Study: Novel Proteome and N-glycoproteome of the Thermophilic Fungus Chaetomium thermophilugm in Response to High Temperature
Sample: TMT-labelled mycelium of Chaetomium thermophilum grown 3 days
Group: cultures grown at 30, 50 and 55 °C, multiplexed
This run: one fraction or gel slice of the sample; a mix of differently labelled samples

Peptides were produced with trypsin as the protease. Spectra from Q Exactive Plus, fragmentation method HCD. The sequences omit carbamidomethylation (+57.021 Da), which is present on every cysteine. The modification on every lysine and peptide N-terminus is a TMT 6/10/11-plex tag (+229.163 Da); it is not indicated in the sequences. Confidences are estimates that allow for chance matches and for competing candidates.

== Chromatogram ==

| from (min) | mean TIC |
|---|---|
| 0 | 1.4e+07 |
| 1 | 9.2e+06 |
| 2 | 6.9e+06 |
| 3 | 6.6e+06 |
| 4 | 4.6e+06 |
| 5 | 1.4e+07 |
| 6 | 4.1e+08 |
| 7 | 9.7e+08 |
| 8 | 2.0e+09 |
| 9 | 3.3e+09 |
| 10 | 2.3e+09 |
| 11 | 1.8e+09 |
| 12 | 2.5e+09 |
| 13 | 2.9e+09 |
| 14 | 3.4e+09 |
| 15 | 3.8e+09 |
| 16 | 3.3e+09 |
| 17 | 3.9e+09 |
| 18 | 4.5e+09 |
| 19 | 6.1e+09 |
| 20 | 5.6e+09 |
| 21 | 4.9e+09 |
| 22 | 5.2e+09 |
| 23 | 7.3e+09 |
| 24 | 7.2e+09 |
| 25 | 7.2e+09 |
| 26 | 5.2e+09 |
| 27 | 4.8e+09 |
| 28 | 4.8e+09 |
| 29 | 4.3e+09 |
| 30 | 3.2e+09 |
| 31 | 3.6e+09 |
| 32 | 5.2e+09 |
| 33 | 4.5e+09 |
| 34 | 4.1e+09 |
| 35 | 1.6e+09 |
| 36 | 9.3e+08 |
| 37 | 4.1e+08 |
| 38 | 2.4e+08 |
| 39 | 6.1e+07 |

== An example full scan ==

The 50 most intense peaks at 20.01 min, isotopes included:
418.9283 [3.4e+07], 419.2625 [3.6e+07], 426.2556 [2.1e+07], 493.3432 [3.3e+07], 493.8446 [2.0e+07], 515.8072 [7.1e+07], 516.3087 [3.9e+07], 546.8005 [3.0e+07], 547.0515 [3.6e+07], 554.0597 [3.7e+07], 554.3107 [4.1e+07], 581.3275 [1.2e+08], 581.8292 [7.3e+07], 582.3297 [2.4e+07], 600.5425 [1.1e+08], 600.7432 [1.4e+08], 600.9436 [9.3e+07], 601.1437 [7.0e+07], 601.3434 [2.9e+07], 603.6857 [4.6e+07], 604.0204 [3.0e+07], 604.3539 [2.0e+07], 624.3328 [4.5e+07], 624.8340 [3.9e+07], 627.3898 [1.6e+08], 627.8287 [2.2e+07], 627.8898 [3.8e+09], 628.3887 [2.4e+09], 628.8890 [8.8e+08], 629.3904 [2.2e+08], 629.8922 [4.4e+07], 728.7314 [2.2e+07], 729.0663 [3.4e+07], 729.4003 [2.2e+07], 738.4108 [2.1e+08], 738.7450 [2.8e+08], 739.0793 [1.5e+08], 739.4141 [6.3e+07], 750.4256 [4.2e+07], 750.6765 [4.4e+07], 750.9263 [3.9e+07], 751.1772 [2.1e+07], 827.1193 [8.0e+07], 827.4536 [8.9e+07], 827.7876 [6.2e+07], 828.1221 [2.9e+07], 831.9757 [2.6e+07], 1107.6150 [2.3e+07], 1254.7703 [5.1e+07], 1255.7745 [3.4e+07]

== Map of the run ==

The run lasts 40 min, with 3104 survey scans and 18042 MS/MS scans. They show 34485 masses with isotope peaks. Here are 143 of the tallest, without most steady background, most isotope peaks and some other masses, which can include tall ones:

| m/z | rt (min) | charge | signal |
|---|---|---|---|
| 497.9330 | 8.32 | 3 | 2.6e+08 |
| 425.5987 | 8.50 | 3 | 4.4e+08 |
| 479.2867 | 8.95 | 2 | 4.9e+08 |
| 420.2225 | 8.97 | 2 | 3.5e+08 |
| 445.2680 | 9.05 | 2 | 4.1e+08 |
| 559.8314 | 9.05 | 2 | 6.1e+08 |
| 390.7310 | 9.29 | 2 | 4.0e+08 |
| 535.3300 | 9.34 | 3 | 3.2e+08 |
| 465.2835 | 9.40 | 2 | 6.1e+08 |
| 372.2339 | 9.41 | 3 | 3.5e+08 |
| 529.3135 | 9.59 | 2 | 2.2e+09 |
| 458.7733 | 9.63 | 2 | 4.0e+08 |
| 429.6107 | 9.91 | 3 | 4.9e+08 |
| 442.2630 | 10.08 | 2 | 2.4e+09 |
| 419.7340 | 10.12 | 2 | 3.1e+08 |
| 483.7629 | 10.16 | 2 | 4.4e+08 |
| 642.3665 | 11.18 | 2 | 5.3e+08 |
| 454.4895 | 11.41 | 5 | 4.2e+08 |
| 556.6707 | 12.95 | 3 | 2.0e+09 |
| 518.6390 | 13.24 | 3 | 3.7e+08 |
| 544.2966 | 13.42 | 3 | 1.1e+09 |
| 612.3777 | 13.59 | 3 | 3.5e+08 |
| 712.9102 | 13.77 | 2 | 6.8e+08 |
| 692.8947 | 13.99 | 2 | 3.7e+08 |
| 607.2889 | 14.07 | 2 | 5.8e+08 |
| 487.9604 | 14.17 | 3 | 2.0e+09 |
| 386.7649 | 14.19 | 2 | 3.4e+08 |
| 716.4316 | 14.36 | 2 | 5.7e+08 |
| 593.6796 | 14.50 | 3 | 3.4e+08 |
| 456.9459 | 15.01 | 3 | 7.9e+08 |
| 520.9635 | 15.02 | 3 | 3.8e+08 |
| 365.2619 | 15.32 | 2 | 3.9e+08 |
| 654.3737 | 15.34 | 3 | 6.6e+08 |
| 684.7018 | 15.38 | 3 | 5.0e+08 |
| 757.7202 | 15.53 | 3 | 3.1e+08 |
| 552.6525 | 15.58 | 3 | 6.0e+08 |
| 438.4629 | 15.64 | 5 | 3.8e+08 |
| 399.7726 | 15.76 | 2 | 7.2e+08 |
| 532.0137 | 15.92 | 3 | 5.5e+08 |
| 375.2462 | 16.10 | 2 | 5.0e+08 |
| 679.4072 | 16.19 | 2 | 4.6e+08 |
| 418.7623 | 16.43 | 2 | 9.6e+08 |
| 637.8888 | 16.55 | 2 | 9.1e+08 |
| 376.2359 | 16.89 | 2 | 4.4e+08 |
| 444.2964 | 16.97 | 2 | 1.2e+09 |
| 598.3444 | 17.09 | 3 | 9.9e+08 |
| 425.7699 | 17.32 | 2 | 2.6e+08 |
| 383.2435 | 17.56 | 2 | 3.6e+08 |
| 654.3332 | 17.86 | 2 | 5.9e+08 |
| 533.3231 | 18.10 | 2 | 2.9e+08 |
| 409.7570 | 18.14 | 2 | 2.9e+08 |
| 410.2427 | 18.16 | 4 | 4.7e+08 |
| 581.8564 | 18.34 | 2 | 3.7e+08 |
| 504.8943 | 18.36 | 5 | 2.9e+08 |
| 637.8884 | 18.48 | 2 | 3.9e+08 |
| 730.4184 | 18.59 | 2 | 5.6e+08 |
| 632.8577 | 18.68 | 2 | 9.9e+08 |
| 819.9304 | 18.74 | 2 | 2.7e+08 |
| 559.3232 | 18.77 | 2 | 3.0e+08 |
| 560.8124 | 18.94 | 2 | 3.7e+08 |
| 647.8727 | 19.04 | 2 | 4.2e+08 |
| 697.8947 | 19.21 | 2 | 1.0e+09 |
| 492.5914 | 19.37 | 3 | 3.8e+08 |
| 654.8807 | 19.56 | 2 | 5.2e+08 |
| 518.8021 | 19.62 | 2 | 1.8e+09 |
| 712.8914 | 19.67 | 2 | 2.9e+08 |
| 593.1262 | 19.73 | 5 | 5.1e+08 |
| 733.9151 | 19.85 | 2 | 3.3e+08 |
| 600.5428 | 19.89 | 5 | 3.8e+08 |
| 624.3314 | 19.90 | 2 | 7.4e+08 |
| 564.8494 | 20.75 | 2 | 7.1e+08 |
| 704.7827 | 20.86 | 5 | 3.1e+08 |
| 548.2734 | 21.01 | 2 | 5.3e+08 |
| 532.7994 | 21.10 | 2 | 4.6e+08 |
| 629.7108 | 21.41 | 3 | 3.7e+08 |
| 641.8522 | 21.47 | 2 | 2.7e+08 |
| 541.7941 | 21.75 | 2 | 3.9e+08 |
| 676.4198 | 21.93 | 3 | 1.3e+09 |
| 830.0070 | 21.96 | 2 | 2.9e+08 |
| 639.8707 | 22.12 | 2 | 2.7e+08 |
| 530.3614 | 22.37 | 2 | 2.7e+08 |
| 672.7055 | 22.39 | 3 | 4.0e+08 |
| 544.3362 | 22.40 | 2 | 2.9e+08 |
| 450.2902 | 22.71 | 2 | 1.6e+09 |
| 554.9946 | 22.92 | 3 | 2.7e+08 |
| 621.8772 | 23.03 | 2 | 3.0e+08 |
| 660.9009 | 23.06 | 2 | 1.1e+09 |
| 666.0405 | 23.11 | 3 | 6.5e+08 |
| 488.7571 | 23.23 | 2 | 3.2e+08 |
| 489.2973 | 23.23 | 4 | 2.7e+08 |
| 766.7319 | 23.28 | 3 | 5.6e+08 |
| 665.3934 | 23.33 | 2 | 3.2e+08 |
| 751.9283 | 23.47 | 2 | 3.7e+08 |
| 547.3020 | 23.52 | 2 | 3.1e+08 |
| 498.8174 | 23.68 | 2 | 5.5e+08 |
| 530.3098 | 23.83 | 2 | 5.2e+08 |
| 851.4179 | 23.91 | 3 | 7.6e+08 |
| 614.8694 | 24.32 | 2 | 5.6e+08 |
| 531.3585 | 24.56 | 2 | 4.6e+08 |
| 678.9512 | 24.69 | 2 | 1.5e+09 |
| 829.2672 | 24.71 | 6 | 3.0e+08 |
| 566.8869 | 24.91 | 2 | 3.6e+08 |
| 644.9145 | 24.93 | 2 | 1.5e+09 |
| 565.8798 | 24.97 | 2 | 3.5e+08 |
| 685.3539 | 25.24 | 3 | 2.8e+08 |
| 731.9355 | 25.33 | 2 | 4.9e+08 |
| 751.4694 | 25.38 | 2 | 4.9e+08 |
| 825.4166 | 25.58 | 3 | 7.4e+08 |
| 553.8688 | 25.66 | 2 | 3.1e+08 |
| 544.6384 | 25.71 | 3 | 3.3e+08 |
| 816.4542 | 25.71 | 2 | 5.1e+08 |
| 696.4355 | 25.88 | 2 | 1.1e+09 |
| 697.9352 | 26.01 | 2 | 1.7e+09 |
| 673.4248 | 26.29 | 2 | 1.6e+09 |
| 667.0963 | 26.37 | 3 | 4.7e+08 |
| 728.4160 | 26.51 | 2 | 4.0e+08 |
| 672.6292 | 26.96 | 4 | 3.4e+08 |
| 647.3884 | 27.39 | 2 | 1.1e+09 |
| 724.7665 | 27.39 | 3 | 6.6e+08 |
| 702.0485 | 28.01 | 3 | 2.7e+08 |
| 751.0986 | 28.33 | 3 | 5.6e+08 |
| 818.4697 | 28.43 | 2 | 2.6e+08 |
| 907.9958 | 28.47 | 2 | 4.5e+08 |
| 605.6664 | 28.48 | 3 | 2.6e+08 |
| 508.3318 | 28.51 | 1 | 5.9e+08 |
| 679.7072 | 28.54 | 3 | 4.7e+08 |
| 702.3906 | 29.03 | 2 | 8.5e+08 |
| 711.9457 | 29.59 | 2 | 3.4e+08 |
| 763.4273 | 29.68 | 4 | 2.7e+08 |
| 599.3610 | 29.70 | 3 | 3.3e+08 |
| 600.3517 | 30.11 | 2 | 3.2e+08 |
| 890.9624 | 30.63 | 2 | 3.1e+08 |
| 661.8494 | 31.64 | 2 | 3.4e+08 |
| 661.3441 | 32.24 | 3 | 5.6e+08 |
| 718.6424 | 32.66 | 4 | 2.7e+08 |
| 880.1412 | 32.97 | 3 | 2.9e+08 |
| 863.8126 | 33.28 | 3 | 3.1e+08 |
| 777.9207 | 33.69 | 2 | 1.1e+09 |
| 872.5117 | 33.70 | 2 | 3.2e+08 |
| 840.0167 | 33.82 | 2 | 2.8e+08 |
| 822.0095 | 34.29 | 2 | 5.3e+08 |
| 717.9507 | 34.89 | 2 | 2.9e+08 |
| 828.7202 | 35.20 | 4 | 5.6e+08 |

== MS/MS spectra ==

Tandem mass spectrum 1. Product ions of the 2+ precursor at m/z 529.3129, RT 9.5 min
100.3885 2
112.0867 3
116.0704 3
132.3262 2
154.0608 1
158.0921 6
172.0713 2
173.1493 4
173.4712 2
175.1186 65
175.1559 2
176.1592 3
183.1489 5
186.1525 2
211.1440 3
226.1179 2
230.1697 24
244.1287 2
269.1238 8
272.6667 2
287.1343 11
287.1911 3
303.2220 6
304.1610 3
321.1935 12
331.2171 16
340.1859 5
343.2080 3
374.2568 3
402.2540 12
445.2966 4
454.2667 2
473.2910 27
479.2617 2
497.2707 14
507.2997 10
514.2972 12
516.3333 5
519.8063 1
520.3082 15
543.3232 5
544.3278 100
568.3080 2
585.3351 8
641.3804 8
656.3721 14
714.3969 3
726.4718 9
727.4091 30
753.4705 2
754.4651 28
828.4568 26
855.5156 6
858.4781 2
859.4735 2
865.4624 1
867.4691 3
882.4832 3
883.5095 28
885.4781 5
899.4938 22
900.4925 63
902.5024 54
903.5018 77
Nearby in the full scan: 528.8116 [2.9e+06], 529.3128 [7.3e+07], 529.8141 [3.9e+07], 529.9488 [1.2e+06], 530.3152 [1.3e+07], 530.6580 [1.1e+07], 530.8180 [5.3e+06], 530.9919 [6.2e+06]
Annotation:
175.1186 y1+
304.1610 y2+
514.2972 y4+
585.3351 y5+
656.3721 y6+
727.4091 y7+
331.2171 b1+
402.2540 b2+
473.2910 b3+
544.3278 b4+
641.3804 b5+
754.4651 b6+
883.5095 b7+
158.0921 y1-NH3+
287.1343 y2-NH3+
497.2707 y4-NH3+
568.3080 y5-NH3+
303.2220 a1+
374.2568 a2+
445.2966 a3+
516.3333 a4+
726.4718 a6+
855.5156 a7+
520.3082 prec-H2O++
183.1489 internal-PI-CO
211.1440 internal-PI
340.1859 internal-PIE
112.0867 Imm-R-NH3
230.1697 intact tag
Best candidate: TAAAPIER
Assignment confidence: firm

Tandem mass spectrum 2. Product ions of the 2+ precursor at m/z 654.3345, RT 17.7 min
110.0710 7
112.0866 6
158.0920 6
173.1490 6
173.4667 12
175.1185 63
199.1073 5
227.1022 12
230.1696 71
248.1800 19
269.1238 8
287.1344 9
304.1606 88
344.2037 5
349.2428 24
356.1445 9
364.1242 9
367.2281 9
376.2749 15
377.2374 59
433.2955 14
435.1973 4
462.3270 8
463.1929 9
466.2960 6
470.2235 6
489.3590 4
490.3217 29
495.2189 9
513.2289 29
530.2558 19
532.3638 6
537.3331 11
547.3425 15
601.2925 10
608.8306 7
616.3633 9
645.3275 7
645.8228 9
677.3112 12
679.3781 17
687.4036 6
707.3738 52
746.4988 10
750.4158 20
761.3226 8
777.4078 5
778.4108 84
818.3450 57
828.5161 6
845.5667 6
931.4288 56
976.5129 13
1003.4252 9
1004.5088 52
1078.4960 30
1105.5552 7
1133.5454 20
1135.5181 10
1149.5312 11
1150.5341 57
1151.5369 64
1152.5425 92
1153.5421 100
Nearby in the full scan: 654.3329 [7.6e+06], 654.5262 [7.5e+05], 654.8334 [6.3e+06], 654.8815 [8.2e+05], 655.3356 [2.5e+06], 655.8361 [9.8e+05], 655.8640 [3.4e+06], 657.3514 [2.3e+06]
Annotation:
175.1185 y1+
304.1606 y2+
530.2558 y4+
601.2925 y5+
761.3226 y6+
818.3450 y7+
931.4288 y8+
377.2374 b1+
490.3217 b2+
547.3425 b3+
707.3738 b4+
778.4108 b5+
1004.5088 b7+
1133.5454 b8+
158.0920 y1-NH3+
287.1344 y2-NH3+
513.2289 y4-NH3+
349.2428 a1+
462.3270 a2+
679.3781 a4+
750.4158 a5+
976.5129 a7+
1105.5552 a8+
645.3275 prec-H2O++
645.8228 prec-NH3++
199.1073 internal-PE-CO
227.1022 internal-PE
356.1445 internal-PEE
112.0866 Imm-R-NH3
230.1696 intact tag
Best candidate: FIGCAPEER
Assignment confidence: firm

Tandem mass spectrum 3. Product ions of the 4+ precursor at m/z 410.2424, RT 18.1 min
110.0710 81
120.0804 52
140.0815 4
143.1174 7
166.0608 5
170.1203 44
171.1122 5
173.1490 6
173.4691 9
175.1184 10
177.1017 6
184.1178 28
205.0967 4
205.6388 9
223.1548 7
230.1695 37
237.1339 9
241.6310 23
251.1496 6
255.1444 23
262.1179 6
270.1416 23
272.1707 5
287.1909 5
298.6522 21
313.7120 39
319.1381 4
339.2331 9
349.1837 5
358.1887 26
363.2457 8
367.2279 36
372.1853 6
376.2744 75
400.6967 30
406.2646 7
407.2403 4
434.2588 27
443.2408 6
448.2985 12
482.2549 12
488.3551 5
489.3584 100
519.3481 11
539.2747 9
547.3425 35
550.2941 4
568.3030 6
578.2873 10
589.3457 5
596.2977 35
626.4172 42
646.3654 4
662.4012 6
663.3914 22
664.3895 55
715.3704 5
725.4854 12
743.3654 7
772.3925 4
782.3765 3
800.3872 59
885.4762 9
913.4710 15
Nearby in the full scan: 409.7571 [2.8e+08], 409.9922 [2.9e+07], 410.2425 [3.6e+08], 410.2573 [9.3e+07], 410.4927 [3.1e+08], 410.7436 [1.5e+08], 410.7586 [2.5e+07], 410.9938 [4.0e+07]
Annotation:
376.2744 y1+
489.3584 y2+
626.4172 y3+
313.7120 y3++
725.4854 y4+
363.2457 y4++
448.2985 y6++
367.2279 b1+
184.1178 b1++
482.2549 b2+
241.6310 b2++
539.2747 b3+
270.1416 b3++
596.2977 b4+
298.6522 b4++
743.3654 b5+
372.1853 b5++
800.3872 b6+
400.6967 b6++
913.4710 b7+
578.2873 b4-H2O+
782.3765 b6-H2O+
339.2331 a1+
568.3030 a4+
715.3704 a5+
772.3925 a6+
885.4762 a7+
143.1174 internal-GI-CO
171.1122 internal-GI
177.1017 internal-GF-CO
205.0967 internal-GF
223.1548 internal-HL-CO
237.1339 internal-VH
251.1496 internal-HL
262.1179 internal-GGF
319.1381 internal-GGFG
407.2403 internal-GIVH
110.0710 Imm-H
120.0804 Imm-F
230.1695 intact tag
Best candidate: HDGGFGIVHLK
Assignment confidence: firm

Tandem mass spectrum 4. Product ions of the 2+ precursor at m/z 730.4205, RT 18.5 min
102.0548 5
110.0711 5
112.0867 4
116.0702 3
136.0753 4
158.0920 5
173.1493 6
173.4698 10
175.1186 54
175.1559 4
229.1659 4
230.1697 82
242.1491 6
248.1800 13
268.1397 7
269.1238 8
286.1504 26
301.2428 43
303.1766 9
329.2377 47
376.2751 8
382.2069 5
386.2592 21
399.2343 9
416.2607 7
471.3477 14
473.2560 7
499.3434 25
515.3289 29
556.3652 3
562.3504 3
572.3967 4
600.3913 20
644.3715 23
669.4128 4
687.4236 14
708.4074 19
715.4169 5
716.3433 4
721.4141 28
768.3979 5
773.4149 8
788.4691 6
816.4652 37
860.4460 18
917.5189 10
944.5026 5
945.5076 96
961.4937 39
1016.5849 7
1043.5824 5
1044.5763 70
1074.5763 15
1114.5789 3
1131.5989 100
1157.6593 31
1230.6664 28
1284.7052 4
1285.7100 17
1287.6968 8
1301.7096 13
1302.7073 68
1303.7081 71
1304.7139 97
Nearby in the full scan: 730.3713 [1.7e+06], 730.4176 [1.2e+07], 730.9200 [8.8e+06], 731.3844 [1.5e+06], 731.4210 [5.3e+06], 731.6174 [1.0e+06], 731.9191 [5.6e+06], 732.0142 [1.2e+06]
Annotation:
175.1186 y1+
303.1766 y2+
416.2607 y3+
515.3289 y4+
644.3715 y5+
773.4149 y6+
860.4460 y7+
961.4937 y8+
1074.5763 y9+
1131.5989 y10+
329.2377 b1+
386.2592 b2+
499.3434 b3+
600.3913 b4+
687.4236 b5+
816.4652 b6+
945.5076 b7+
1044.5763 b8+
1157.6593 b9+
1285.7100 b10+
158.0920 y1-NH3+
286.1504 y2-NH3+
399.2343 y3-NH3+
1114.5789 y10-NH3+
669.4128 b5-H2O+
301.2428 a1+
471.3477 a3+
572.3967 a4+
788.4691 a6+
917.5189 a7+
1016.5849 a8+
721.4141 prec-H2O++
242.1491 internal-IQ
102.0548 Imm-E
112.0867 Imm-R-NH3
230.1697 intact tag
Best candidate: VGLTSEEVIQR
Assignment confidence: firm

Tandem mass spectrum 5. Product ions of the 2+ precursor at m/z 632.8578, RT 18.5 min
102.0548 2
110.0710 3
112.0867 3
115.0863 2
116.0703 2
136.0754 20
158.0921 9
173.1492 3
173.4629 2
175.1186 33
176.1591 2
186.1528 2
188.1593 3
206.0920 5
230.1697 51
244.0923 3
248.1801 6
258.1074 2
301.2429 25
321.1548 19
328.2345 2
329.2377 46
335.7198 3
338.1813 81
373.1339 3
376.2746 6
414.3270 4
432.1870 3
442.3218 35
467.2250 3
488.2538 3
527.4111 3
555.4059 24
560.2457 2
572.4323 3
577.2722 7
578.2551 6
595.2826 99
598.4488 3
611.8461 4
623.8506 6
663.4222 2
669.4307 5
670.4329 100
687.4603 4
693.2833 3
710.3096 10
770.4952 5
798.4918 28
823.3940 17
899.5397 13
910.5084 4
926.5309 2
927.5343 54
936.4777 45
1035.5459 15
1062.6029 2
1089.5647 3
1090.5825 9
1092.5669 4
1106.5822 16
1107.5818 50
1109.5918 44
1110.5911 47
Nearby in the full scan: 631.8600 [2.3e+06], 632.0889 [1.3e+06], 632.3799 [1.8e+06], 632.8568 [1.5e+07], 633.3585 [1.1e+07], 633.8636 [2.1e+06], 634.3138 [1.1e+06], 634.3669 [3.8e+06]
Annotation:
175.1186 y1+
338.1813 y2+
467.2250 y3+
595.2826 y4+
710.3096 y5+
823.3940 y6+
936.4777 y7+
329.2377 b1+
442.3218 b2+
555.4059 b3+
670.4329 b4+
798.4918 b5+
927.5343 b6+
158.0921 y1-NH3+
321.1548 y2-NH3+
577.2722 y4-H2O+
578.2551 y4-NH3+
693.2833 y5-NH3+
910.5084 b6-NH3+
301.2429 a1+
414.3270 a2+
527.4111 a3+
770.4952 a5+
899.5397 a6+
623.8506 prec-H2O++
244.0923 internal-DQ
258.1074 internal-QE
373.1339 internal-DQE
102.0548 Imm-E
112.0867 Imm-R-NH3
136.0754 Imm-Y
230.1697 intact tag
Best candidate: VIIDQEYR
Assignment confidence: firm

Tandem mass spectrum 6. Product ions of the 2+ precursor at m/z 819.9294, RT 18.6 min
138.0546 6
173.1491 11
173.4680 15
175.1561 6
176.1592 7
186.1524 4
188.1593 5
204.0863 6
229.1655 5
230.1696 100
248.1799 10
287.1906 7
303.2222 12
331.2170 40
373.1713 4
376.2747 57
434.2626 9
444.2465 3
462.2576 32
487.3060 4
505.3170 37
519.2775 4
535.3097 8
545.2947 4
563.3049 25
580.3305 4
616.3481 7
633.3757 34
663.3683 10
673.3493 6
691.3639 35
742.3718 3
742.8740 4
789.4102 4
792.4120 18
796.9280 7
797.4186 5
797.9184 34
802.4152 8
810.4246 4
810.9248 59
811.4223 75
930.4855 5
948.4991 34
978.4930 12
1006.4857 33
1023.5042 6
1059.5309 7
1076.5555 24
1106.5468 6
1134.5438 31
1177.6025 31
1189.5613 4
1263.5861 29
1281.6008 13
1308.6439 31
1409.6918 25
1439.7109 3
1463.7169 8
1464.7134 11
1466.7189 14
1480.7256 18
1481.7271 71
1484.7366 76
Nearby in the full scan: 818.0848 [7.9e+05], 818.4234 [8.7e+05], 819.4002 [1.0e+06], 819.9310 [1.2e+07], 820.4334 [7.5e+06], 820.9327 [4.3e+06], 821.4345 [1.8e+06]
Annotation:
376.2747 y1+
505.3170 y2+
633.3757 y3+
948.4991 y5+
1076.5555 y6+
1177.6025 y7+
1308.6439 y8+
331.2170 b1+
462.2576 b2+
563.3049 b3+
691.3639 b4+
1006.4857 b6+
1134.5438 b7+
1263.5861 b8+
487.3060 y2-H2O+
616.3481 y3-NH3+
930.4855 y5-H2O+
1059.5309 y6-NH3+
444.2465 b2-H2O+
545.2947 b3-H2O+
673.3493 b4-H2O+
303.2222 a1+
434.2626 a2+
535.3097 a3+
663.3683 a4+
978.4930 a6+
1106.5468 a7+
810.9248 prec-H2O++
811.4223 prec-NH3++
230.1696 intact tag
Best candidate: TMTQEWQEK
Assignment confidence: firm

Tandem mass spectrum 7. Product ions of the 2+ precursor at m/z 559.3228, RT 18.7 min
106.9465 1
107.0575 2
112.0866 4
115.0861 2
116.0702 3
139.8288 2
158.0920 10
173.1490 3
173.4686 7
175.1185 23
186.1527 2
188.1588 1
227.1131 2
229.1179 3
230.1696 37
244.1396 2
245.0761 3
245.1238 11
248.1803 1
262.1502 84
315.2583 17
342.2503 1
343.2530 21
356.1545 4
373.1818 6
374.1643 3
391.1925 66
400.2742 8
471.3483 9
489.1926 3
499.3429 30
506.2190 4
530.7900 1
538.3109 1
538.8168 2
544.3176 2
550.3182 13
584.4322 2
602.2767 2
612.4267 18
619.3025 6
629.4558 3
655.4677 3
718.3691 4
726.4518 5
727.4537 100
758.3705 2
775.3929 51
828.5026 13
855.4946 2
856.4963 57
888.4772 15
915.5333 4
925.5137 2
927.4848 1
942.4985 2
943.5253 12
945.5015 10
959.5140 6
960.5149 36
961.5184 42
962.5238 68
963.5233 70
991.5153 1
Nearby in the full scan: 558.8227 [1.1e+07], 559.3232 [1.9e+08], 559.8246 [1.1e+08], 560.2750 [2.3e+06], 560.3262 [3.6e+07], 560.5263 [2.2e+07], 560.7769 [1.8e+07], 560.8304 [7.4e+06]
Annotation:
175.1185 y1+
262.1502 y2+
391.1925 y3+
506.2190 y4+
619.3025 y5+
718.3691 y6+
775.3929 y7+
343.2530 b1+
400.2742 b2+
499.3429 b3+
612.4267 b4+
727.4537 b5+
856.4963 b6+
943.5253 b7+
158.0920 y1-NH3+
244.1396 y2-H2O+
245.1238 y2-NH3+
373.1818 y3-H2O+
374.1643 y3-NH3+
489.1926 y4-NH3+
602.2767 y5-NH3+
758.3705 y7-NH3+
925.5137 b7-H2O+
315.2583 a1+
471.3483 a3+
584.4322 a4+
828.5026 a6+
915.5333 a7+
550.3182 prec-H2O++
229.1179 internal-LD
245.0761 internal-DE
112.0866 Imm-R-NH3
230.1696 intact tag
Best candidate: IGVLDESR
Assignment confidence: firm

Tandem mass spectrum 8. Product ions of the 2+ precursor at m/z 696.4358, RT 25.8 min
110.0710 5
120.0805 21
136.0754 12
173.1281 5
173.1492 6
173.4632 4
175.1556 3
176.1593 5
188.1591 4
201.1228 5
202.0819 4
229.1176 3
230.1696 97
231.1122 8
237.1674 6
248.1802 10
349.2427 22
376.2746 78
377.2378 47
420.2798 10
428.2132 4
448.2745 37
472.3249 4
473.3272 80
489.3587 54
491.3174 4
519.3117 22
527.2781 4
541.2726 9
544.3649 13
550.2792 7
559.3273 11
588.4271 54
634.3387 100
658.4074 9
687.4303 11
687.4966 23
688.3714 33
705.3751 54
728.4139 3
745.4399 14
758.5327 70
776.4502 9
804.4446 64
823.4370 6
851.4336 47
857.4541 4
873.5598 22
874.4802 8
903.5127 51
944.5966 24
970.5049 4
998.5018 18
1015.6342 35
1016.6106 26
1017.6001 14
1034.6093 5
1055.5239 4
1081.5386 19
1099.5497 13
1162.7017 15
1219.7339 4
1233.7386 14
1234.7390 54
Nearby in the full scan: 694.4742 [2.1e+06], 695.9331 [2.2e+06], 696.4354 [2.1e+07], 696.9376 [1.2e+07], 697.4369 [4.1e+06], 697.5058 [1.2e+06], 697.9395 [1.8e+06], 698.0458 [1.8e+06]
Annotation:
376.2746 y1+
489.3587 y2+
588.4271 y3+
687.4966 y4+
758.5327 y5+
873.5598 y6+
944.5966 y7+
1015.6342 y8+
377.2378 b1+
448.2745 b2+
519.3117 b3+
634.3387 b4+
705.3751 b5+
804.4446 b6+
903.5127 b7+
349.2427 a1+
420.2798 a2+
491.3174 a3+
776.4502 a6+
687.4303 prec-H2O++
120.0805 Imm-F
230.1696 intact tag
Best candidate: FAADAVVLK
Assignment confidence: firm

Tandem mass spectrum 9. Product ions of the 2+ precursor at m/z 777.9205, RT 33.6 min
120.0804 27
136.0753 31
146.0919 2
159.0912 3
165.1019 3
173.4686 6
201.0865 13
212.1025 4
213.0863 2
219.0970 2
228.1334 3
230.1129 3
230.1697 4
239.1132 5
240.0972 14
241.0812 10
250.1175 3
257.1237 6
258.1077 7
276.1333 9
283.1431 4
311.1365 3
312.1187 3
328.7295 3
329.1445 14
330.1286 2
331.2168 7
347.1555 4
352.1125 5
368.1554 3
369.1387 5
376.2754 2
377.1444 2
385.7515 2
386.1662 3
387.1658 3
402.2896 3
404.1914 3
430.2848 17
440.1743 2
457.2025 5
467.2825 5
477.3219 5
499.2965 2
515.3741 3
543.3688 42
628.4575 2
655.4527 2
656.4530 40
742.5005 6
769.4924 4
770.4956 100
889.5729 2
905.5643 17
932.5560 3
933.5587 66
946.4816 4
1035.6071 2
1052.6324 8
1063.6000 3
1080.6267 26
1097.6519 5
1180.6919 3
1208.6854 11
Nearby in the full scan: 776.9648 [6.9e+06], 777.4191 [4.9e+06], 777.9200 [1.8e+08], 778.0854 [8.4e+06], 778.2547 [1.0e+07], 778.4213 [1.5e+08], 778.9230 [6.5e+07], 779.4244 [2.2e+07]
Annotation:
219.0970 y2+
347.1555 y3+
331.2168 b1+
430.2848 b2+
543.3688 b3+
656.4530 b4+
770.4956 b5+
933.5587 b6+
1080.6267 b7+
1208.6854 b8+
201.0865 y2-H2O+
329.1445 y3-H2O+
330.1286 y3-NH3+
457.2025 y4-H2O+
1063.6000 b7-NH3+
402.2896 a2+
515.3741 a3+
628.4575 a4+
742.5005 a5+
905.5643 a6+
1052.6324 a7+
1180.6919 a8+
228.1334 internal-LN
230.1129 internal-QE-CO
240.0972 internal-QE-H2O
257.1237 internal-QQ
258.1077 internal-QE
276.1333 internal-FQ
283.1431 internal-YF-CO
311.1365 internal-YF
368.1554 internal-QQE-H2O
386.1662 internal-QQE
404.1914 internal-FQQ
120.0804 Imm-F
136.0753 Imm-Y
230.1697 intact tag
Best candidate: TVLLNYFQQEA
Assignment confidence: firm

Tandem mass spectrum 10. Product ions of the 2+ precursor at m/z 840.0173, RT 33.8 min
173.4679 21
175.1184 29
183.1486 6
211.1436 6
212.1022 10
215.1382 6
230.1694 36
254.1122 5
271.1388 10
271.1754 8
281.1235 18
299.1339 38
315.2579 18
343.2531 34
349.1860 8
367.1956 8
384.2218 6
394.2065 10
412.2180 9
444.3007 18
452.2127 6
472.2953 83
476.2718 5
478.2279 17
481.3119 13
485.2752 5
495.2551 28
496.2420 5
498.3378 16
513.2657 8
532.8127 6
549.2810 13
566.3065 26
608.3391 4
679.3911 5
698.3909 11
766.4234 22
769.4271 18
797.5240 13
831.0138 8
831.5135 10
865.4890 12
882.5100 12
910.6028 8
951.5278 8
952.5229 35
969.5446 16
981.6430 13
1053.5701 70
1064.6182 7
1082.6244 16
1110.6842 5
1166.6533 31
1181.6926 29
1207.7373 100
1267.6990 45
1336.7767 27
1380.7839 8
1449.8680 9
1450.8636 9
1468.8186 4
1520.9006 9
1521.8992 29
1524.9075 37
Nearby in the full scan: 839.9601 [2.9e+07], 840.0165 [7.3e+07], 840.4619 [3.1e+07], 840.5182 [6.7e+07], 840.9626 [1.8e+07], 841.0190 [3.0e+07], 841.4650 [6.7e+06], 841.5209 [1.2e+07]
Annotation:
175.1184 y1+
498.3378 y4+
797.5240 y7+
910.6028 y8+
981.6430 y9+
1110.6842 y10+
1207.7373 y11+
1336.7767 y12+
343.2531 b1+
472.2953 b2+
698.3909 b4+
769.4271 b5+
882.5100 b6+
969.5446 b7+
1082.6244 b8+
1181.6926 b9+
271.1754 y2-NH3+
481.3119 y4-NH3+
951.5278 b7-H2O+
1064.6182 b8-H2O+
315.2579 a1+
444.3007 a2+
831.0138 prec-H2O++
183.1486 internal-PI-CO
211.1436 internal-PI
230.1694 intact tag
831.5135 prec-H2O++ isotope
Best candidate: LEPEAISLVPILR
Assignment confidence: firm

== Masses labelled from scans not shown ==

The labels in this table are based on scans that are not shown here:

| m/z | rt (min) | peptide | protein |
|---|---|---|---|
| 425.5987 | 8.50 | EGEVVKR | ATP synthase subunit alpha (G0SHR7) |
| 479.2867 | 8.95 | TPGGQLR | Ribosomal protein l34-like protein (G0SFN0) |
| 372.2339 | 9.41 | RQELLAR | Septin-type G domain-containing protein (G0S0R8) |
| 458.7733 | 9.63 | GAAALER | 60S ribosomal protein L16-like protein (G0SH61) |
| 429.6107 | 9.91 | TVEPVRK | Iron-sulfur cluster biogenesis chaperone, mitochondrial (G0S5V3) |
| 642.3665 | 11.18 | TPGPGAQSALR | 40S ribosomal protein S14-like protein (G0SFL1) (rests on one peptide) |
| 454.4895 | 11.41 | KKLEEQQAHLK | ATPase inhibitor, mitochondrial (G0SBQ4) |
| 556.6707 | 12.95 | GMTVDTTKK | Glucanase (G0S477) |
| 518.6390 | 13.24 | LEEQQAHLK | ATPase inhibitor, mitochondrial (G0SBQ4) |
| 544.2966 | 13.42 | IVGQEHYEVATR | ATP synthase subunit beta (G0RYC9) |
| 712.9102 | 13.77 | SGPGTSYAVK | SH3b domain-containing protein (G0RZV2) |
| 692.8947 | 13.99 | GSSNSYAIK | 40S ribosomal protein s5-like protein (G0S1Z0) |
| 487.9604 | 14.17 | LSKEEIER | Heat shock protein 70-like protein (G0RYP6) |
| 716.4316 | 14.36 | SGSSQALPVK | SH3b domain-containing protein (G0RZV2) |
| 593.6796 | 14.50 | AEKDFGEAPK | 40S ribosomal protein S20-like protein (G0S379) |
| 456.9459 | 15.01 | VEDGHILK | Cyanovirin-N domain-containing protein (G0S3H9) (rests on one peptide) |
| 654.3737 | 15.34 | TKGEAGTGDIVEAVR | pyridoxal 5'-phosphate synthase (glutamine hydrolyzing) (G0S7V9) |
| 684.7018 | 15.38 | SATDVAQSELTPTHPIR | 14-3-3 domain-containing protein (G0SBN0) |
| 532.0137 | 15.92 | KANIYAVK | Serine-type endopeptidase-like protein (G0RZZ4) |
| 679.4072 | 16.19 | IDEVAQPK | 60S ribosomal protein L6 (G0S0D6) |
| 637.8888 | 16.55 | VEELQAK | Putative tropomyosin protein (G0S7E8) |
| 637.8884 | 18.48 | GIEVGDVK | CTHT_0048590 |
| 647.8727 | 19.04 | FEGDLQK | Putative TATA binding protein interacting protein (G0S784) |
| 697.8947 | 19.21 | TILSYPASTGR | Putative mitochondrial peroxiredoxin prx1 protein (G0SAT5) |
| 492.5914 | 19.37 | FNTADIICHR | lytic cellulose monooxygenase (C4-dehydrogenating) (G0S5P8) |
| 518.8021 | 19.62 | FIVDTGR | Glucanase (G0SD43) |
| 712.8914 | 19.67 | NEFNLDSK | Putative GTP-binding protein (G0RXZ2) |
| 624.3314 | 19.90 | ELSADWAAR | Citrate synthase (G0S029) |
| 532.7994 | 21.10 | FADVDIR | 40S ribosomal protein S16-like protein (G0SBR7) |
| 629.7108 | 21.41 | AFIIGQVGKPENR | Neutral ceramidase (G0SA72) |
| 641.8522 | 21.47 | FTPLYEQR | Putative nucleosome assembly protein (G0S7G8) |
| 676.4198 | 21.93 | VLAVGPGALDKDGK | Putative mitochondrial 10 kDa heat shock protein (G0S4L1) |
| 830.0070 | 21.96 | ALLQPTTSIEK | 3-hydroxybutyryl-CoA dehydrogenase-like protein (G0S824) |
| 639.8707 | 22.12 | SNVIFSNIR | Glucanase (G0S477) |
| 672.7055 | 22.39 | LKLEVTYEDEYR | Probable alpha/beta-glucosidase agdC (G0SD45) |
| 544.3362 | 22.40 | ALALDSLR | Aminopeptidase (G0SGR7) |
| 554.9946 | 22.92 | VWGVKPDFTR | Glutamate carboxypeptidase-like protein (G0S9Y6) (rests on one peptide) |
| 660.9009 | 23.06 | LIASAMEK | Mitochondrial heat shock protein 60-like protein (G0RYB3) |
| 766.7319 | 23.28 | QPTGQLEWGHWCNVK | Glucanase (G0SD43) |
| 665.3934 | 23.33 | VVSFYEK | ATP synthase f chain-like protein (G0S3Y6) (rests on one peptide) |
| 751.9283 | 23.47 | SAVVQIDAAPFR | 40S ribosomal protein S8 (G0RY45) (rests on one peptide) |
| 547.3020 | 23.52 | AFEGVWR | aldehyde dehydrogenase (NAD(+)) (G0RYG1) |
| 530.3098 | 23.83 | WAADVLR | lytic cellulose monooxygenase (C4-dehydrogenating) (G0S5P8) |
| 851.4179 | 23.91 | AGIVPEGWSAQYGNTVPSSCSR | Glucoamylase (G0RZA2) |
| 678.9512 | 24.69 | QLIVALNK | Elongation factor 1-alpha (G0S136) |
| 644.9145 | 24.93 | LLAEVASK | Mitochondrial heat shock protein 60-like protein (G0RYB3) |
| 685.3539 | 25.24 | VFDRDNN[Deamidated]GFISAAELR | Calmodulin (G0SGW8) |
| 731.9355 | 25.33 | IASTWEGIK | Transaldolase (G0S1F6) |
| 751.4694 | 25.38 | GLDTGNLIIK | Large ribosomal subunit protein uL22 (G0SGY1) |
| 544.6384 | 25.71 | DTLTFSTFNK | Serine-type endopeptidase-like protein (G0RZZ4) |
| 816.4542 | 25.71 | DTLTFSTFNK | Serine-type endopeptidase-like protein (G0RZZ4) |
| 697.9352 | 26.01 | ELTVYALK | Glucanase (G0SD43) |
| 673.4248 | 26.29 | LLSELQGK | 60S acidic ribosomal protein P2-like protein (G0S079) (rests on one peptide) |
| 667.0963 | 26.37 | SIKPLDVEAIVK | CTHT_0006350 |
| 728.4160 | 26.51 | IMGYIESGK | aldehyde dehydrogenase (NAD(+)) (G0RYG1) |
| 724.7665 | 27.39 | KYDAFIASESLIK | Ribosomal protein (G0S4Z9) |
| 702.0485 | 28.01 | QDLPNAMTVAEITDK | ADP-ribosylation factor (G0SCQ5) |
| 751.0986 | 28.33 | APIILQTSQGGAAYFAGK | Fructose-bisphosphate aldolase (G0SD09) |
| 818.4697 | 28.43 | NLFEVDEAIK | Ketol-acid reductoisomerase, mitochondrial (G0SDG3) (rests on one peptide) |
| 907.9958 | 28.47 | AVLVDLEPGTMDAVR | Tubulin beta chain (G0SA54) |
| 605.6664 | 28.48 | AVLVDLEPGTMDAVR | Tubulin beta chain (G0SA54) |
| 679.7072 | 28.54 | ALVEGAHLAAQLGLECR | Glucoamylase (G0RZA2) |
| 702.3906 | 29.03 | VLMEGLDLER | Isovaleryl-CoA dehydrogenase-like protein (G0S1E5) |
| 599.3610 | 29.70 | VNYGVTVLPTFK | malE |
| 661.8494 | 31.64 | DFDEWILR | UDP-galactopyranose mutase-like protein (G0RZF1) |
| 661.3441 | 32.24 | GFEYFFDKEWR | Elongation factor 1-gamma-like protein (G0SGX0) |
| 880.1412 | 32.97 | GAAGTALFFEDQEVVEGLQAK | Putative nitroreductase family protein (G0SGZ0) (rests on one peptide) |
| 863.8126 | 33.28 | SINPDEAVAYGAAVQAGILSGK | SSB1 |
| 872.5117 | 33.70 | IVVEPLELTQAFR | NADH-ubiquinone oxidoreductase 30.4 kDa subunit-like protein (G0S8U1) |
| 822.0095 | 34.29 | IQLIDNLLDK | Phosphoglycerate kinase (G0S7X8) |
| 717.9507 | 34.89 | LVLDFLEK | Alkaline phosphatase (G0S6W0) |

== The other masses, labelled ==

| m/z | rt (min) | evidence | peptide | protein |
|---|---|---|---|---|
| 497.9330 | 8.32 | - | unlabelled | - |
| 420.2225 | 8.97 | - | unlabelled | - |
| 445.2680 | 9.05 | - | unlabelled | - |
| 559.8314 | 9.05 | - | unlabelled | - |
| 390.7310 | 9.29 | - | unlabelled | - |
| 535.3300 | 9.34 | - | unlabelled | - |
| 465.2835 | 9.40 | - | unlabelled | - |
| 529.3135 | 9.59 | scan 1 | TAAAPIER | ADP/ATP translocase (G0S1Y8) |
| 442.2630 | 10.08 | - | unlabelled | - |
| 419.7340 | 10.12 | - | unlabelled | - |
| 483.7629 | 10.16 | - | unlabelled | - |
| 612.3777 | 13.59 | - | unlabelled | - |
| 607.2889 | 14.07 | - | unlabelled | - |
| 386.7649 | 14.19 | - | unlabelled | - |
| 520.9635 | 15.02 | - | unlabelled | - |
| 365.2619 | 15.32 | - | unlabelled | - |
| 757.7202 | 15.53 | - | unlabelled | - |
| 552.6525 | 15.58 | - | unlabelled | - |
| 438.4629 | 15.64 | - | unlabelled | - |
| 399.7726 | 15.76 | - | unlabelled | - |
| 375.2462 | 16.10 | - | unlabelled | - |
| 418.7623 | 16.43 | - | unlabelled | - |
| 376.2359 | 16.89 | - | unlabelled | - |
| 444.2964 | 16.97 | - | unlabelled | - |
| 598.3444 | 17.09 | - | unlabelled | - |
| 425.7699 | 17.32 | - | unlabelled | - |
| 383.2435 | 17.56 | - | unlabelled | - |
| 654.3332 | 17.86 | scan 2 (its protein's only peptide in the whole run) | FIGCAPEER | WSC domain-containing protein (G0S7P0) (rests on one peptide) |
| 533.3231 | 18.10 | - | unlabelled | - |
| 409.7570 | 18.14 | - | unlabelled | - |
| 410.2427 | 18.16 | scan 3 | HDGGFGIVHLK | 40S ribosomal protein S4 (G0S1A6) |
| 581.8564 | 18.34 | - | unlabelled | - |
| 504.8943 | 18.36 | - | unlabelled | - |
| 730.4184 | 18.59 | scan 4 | VGLTSEEVIQR | Plasma membrane ATPase (G0S027) |
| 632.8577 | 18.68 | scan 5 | VIIDQEYR | CTHT_0048590 |
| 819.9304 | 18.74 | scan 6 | TMTQEWQEK | Cytochrome c oxidase polypeptide V (G0RZ05) |
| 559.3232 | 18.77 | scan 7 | IGVLDESR | 40S ribosomal protein s9-like protein (G0S0Z4) |
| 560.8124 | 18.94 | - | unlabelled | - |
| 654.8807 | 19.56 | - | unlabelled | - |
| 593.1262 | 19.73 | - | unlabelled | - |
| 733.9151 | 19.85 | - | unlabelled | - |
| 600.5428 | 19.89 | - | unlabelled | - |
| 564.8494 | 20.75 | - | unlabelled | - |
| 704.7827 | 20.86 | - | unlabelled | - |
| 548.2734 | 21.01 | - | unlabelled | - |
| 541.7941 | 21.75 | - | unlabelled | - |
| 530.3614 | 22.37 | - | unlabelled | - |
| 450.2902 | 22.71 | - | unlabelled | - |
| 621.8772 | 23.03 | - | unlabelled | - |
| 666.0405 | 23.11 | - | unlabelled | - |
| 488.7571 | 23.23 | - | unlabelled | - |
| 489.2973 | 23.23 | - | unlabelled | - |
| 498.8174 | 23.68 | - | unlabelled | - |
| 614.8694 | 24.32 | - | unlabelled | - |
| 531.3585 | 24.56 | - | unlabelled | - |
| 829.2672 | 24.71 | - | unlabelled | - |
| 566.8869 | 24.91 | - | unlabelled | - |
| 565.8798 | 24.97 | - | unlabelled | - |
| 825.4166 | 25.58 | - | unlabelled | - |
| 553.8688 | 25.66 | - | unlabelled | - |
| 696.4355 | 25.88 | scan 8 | FAADAVVLK | Transaldolase (G0S1F6) |
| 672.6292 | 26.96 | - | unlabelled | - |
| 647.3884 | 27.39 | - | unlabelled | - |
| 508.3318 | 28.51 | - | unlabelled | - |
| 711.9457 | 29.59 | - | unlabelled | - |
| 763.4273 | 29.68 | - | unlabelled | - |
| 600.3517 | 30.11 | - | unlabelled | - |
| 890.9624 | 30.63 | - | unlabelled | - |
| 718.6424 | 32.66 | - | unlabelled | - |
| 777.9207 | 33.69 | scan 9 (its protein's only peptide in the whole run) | TVLLNYFQQEA | 40S ribosomal protein S12 (G0SHH9) (rests on one peptide) |
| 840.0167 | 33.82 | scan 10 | LEPEAISLVPILR | uracil phosphoribosyltransferase (G0S6M2) |
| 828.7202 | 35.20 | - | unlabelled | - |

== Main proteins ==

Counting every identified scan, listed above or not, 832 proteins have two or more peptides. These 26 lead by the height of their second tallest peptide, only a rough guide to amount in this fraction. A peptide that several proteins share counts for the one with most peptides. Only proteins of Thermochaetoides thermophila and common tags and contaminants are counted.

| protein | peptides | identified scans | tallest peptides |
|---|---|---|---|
| Glucanase (CTHT_0050750, G0SD43, Chaetomium thermophilum) | 5 | 11 | 1.8e+09 1.7e+09 5.6e+08 |
| Elongation factor 1-alpha (CTHT_0012210, G0S136, Chaetomium thermophilum) | 10 | 26 | 3.8e+09 1.5e+09 6.4e+07 |
| Mitochondrial heat shock protein 60-like protein (CTHT_0006080, G0RYB3, Chaetomium thermophilum) | 11 | 44 | 1.5e+09 1.1e+09 8.3e+07 |
| SH3b domain-containing protein (CTHT_0004310, G0RZV2, Chaetomium thermophilum) | 7 | 12 | 6.8e+08 5.7e+08 1.8e+07 |
| Iron-sulfur cluster biogenesis chaperone, mitochondrial (CTHT_0033740, G0S5V3, Chaetomium thermophilum) | 13 | 21 | 9.3e+08 4.9e+08 1.7e+08 |
| Transaldolase (CTHT_0013420, G0S1F6, Chaetomium thermophilum) | 7 | 17 | 1.1e+09 4.9e+08 3.4e+07 |
| Glucoamylase (CTHT_0002240, G0RZA2, Chaetomium thermophilum) | 22 | 60 | 7.6e+08 4.7e+08 2.3e+08 |
| Dihydrolipoamide dehydrogenase (CTHT_0048590, G0SB20, Chaetomium thermophilum) | 8 | 16 | 9.9e+08 3.9e+08 1.6e+08 |
| lytic cellulose monooxygenase (C4-dehydrogenating) (CTHT_0025030, G0S5P8, Chaetomium thermophilum) | 3 | 4 | 5.2e+08 3.8e+08 1.1e+07 |
| ATPase inhibitor, mitochondrial (CTHT_0054400, G0SBQ4, Chaetomium thermophilum) | 3 | 10 | 4.2e+08 3.7e+08 1.5e+08 |
| Serine-type endopeptidase-like protein (CTHT_0008160, G0RZZ4, Chaetomium thermophilum) | 2 | 4 | 5.5e+08 3.3e+08 |
| aldehyde dehydrogenase (NAD(+)) (CTHT_0006570, G0RYG1, Chaetomium thermophilum) | 9 | 16 | 4.0e+08 3.1e+08 2.5e+07 |
| Glucanase (CTHT_0031000, G0S477, Chaetomium thermophilum) | 14 | 38 | 2.0e+09 2.7e+08 1.6e+08 |
| 40S ribosomal protein S20-like protein (CTHT_0020000, G0S379, Chaetomium thermophilum) | 2 | 6 | 3.4e+08 2.5e+08 |
| Putative thiamin pyrophosphate binding protein (CTHT_0021400, G0S3I7, Chaetomium thermophilum) | 4 | 8 | 2.4e+08 2.3e+08 3.6e+06 |
| Elongation factor 1-gamma-like protein (CTHT_0067860, G0SGX0, Chaetomium thermophilum) | 7 | 17 | 5.6e+08 2.1e+08 3.7e+07 |
| 5-methyltetrahydropteroyltriglutamate--homocysteine S-methyltransferase (CTHT_0023250, G0S4R4, Chaetomium thermophilum) | 5 | 18 | 2.0e+08 2.0e+08 6.8e+07 |
| alpha-amylase (CTHT_0020660, G0S3D9, Chaetomium thermophilum) | 5 | 9 | 2.5e+08 1.9e+08 2.9e+07 |
| Aminopeptidase (CTHT_0067310, G0SGR7, Chaetomium thermophilum) | 8 | 8 | 2.9e+08 1.9e+08 9.5e+07 |
| 60S ribosomal protein L16-like protein (CTHT_0068840, G0SH61, Chaetomium thermophilum) | 2 | 2 | 4.0e+08 1.9e+08 |
| Inorganic pyrophosphatase (CTHT_0054290, G0SBP3, Chaetomium thermophilum) | 6 | 13 | 2.6e+08 1.8e+08 9.5e+06 |
| Glucoamylase (CTHT_0020730, G0S3E5, Chaetomium thermophilum) | 4 | 9 | 2.5e+08 1.8e+08 2.6e+07 |
| ADP-ribosylation factor (CTHT_0058060, G0SCQ5, Chaetomium thermophilum) | 3 | 7 | 2.7e+08 1.8e+08 1.9e+06 |
| Phosphoglycerate kinase (CTHT_0037370, G0S7X8, Chaetomium thermophilum) | 6 | 13 | 5.3e+08 1.7e+08 9.3e+07 |
| Putative heat shock protein (CTHT_0055270, G0SBY8, Chaetomium thermophilum) | 10 | 16 | 1.7e+08 1.5e+08 1.4e+08 |
| D-isomer specific 2-hydroxyacid dehydrogenase NAD-binding domain-containing protein (CTHT_0064520, G0SEP8, Chaetomium thermophilum) | 6 | 14 | 2.6e+08 1.5e+08 9.6e+07 |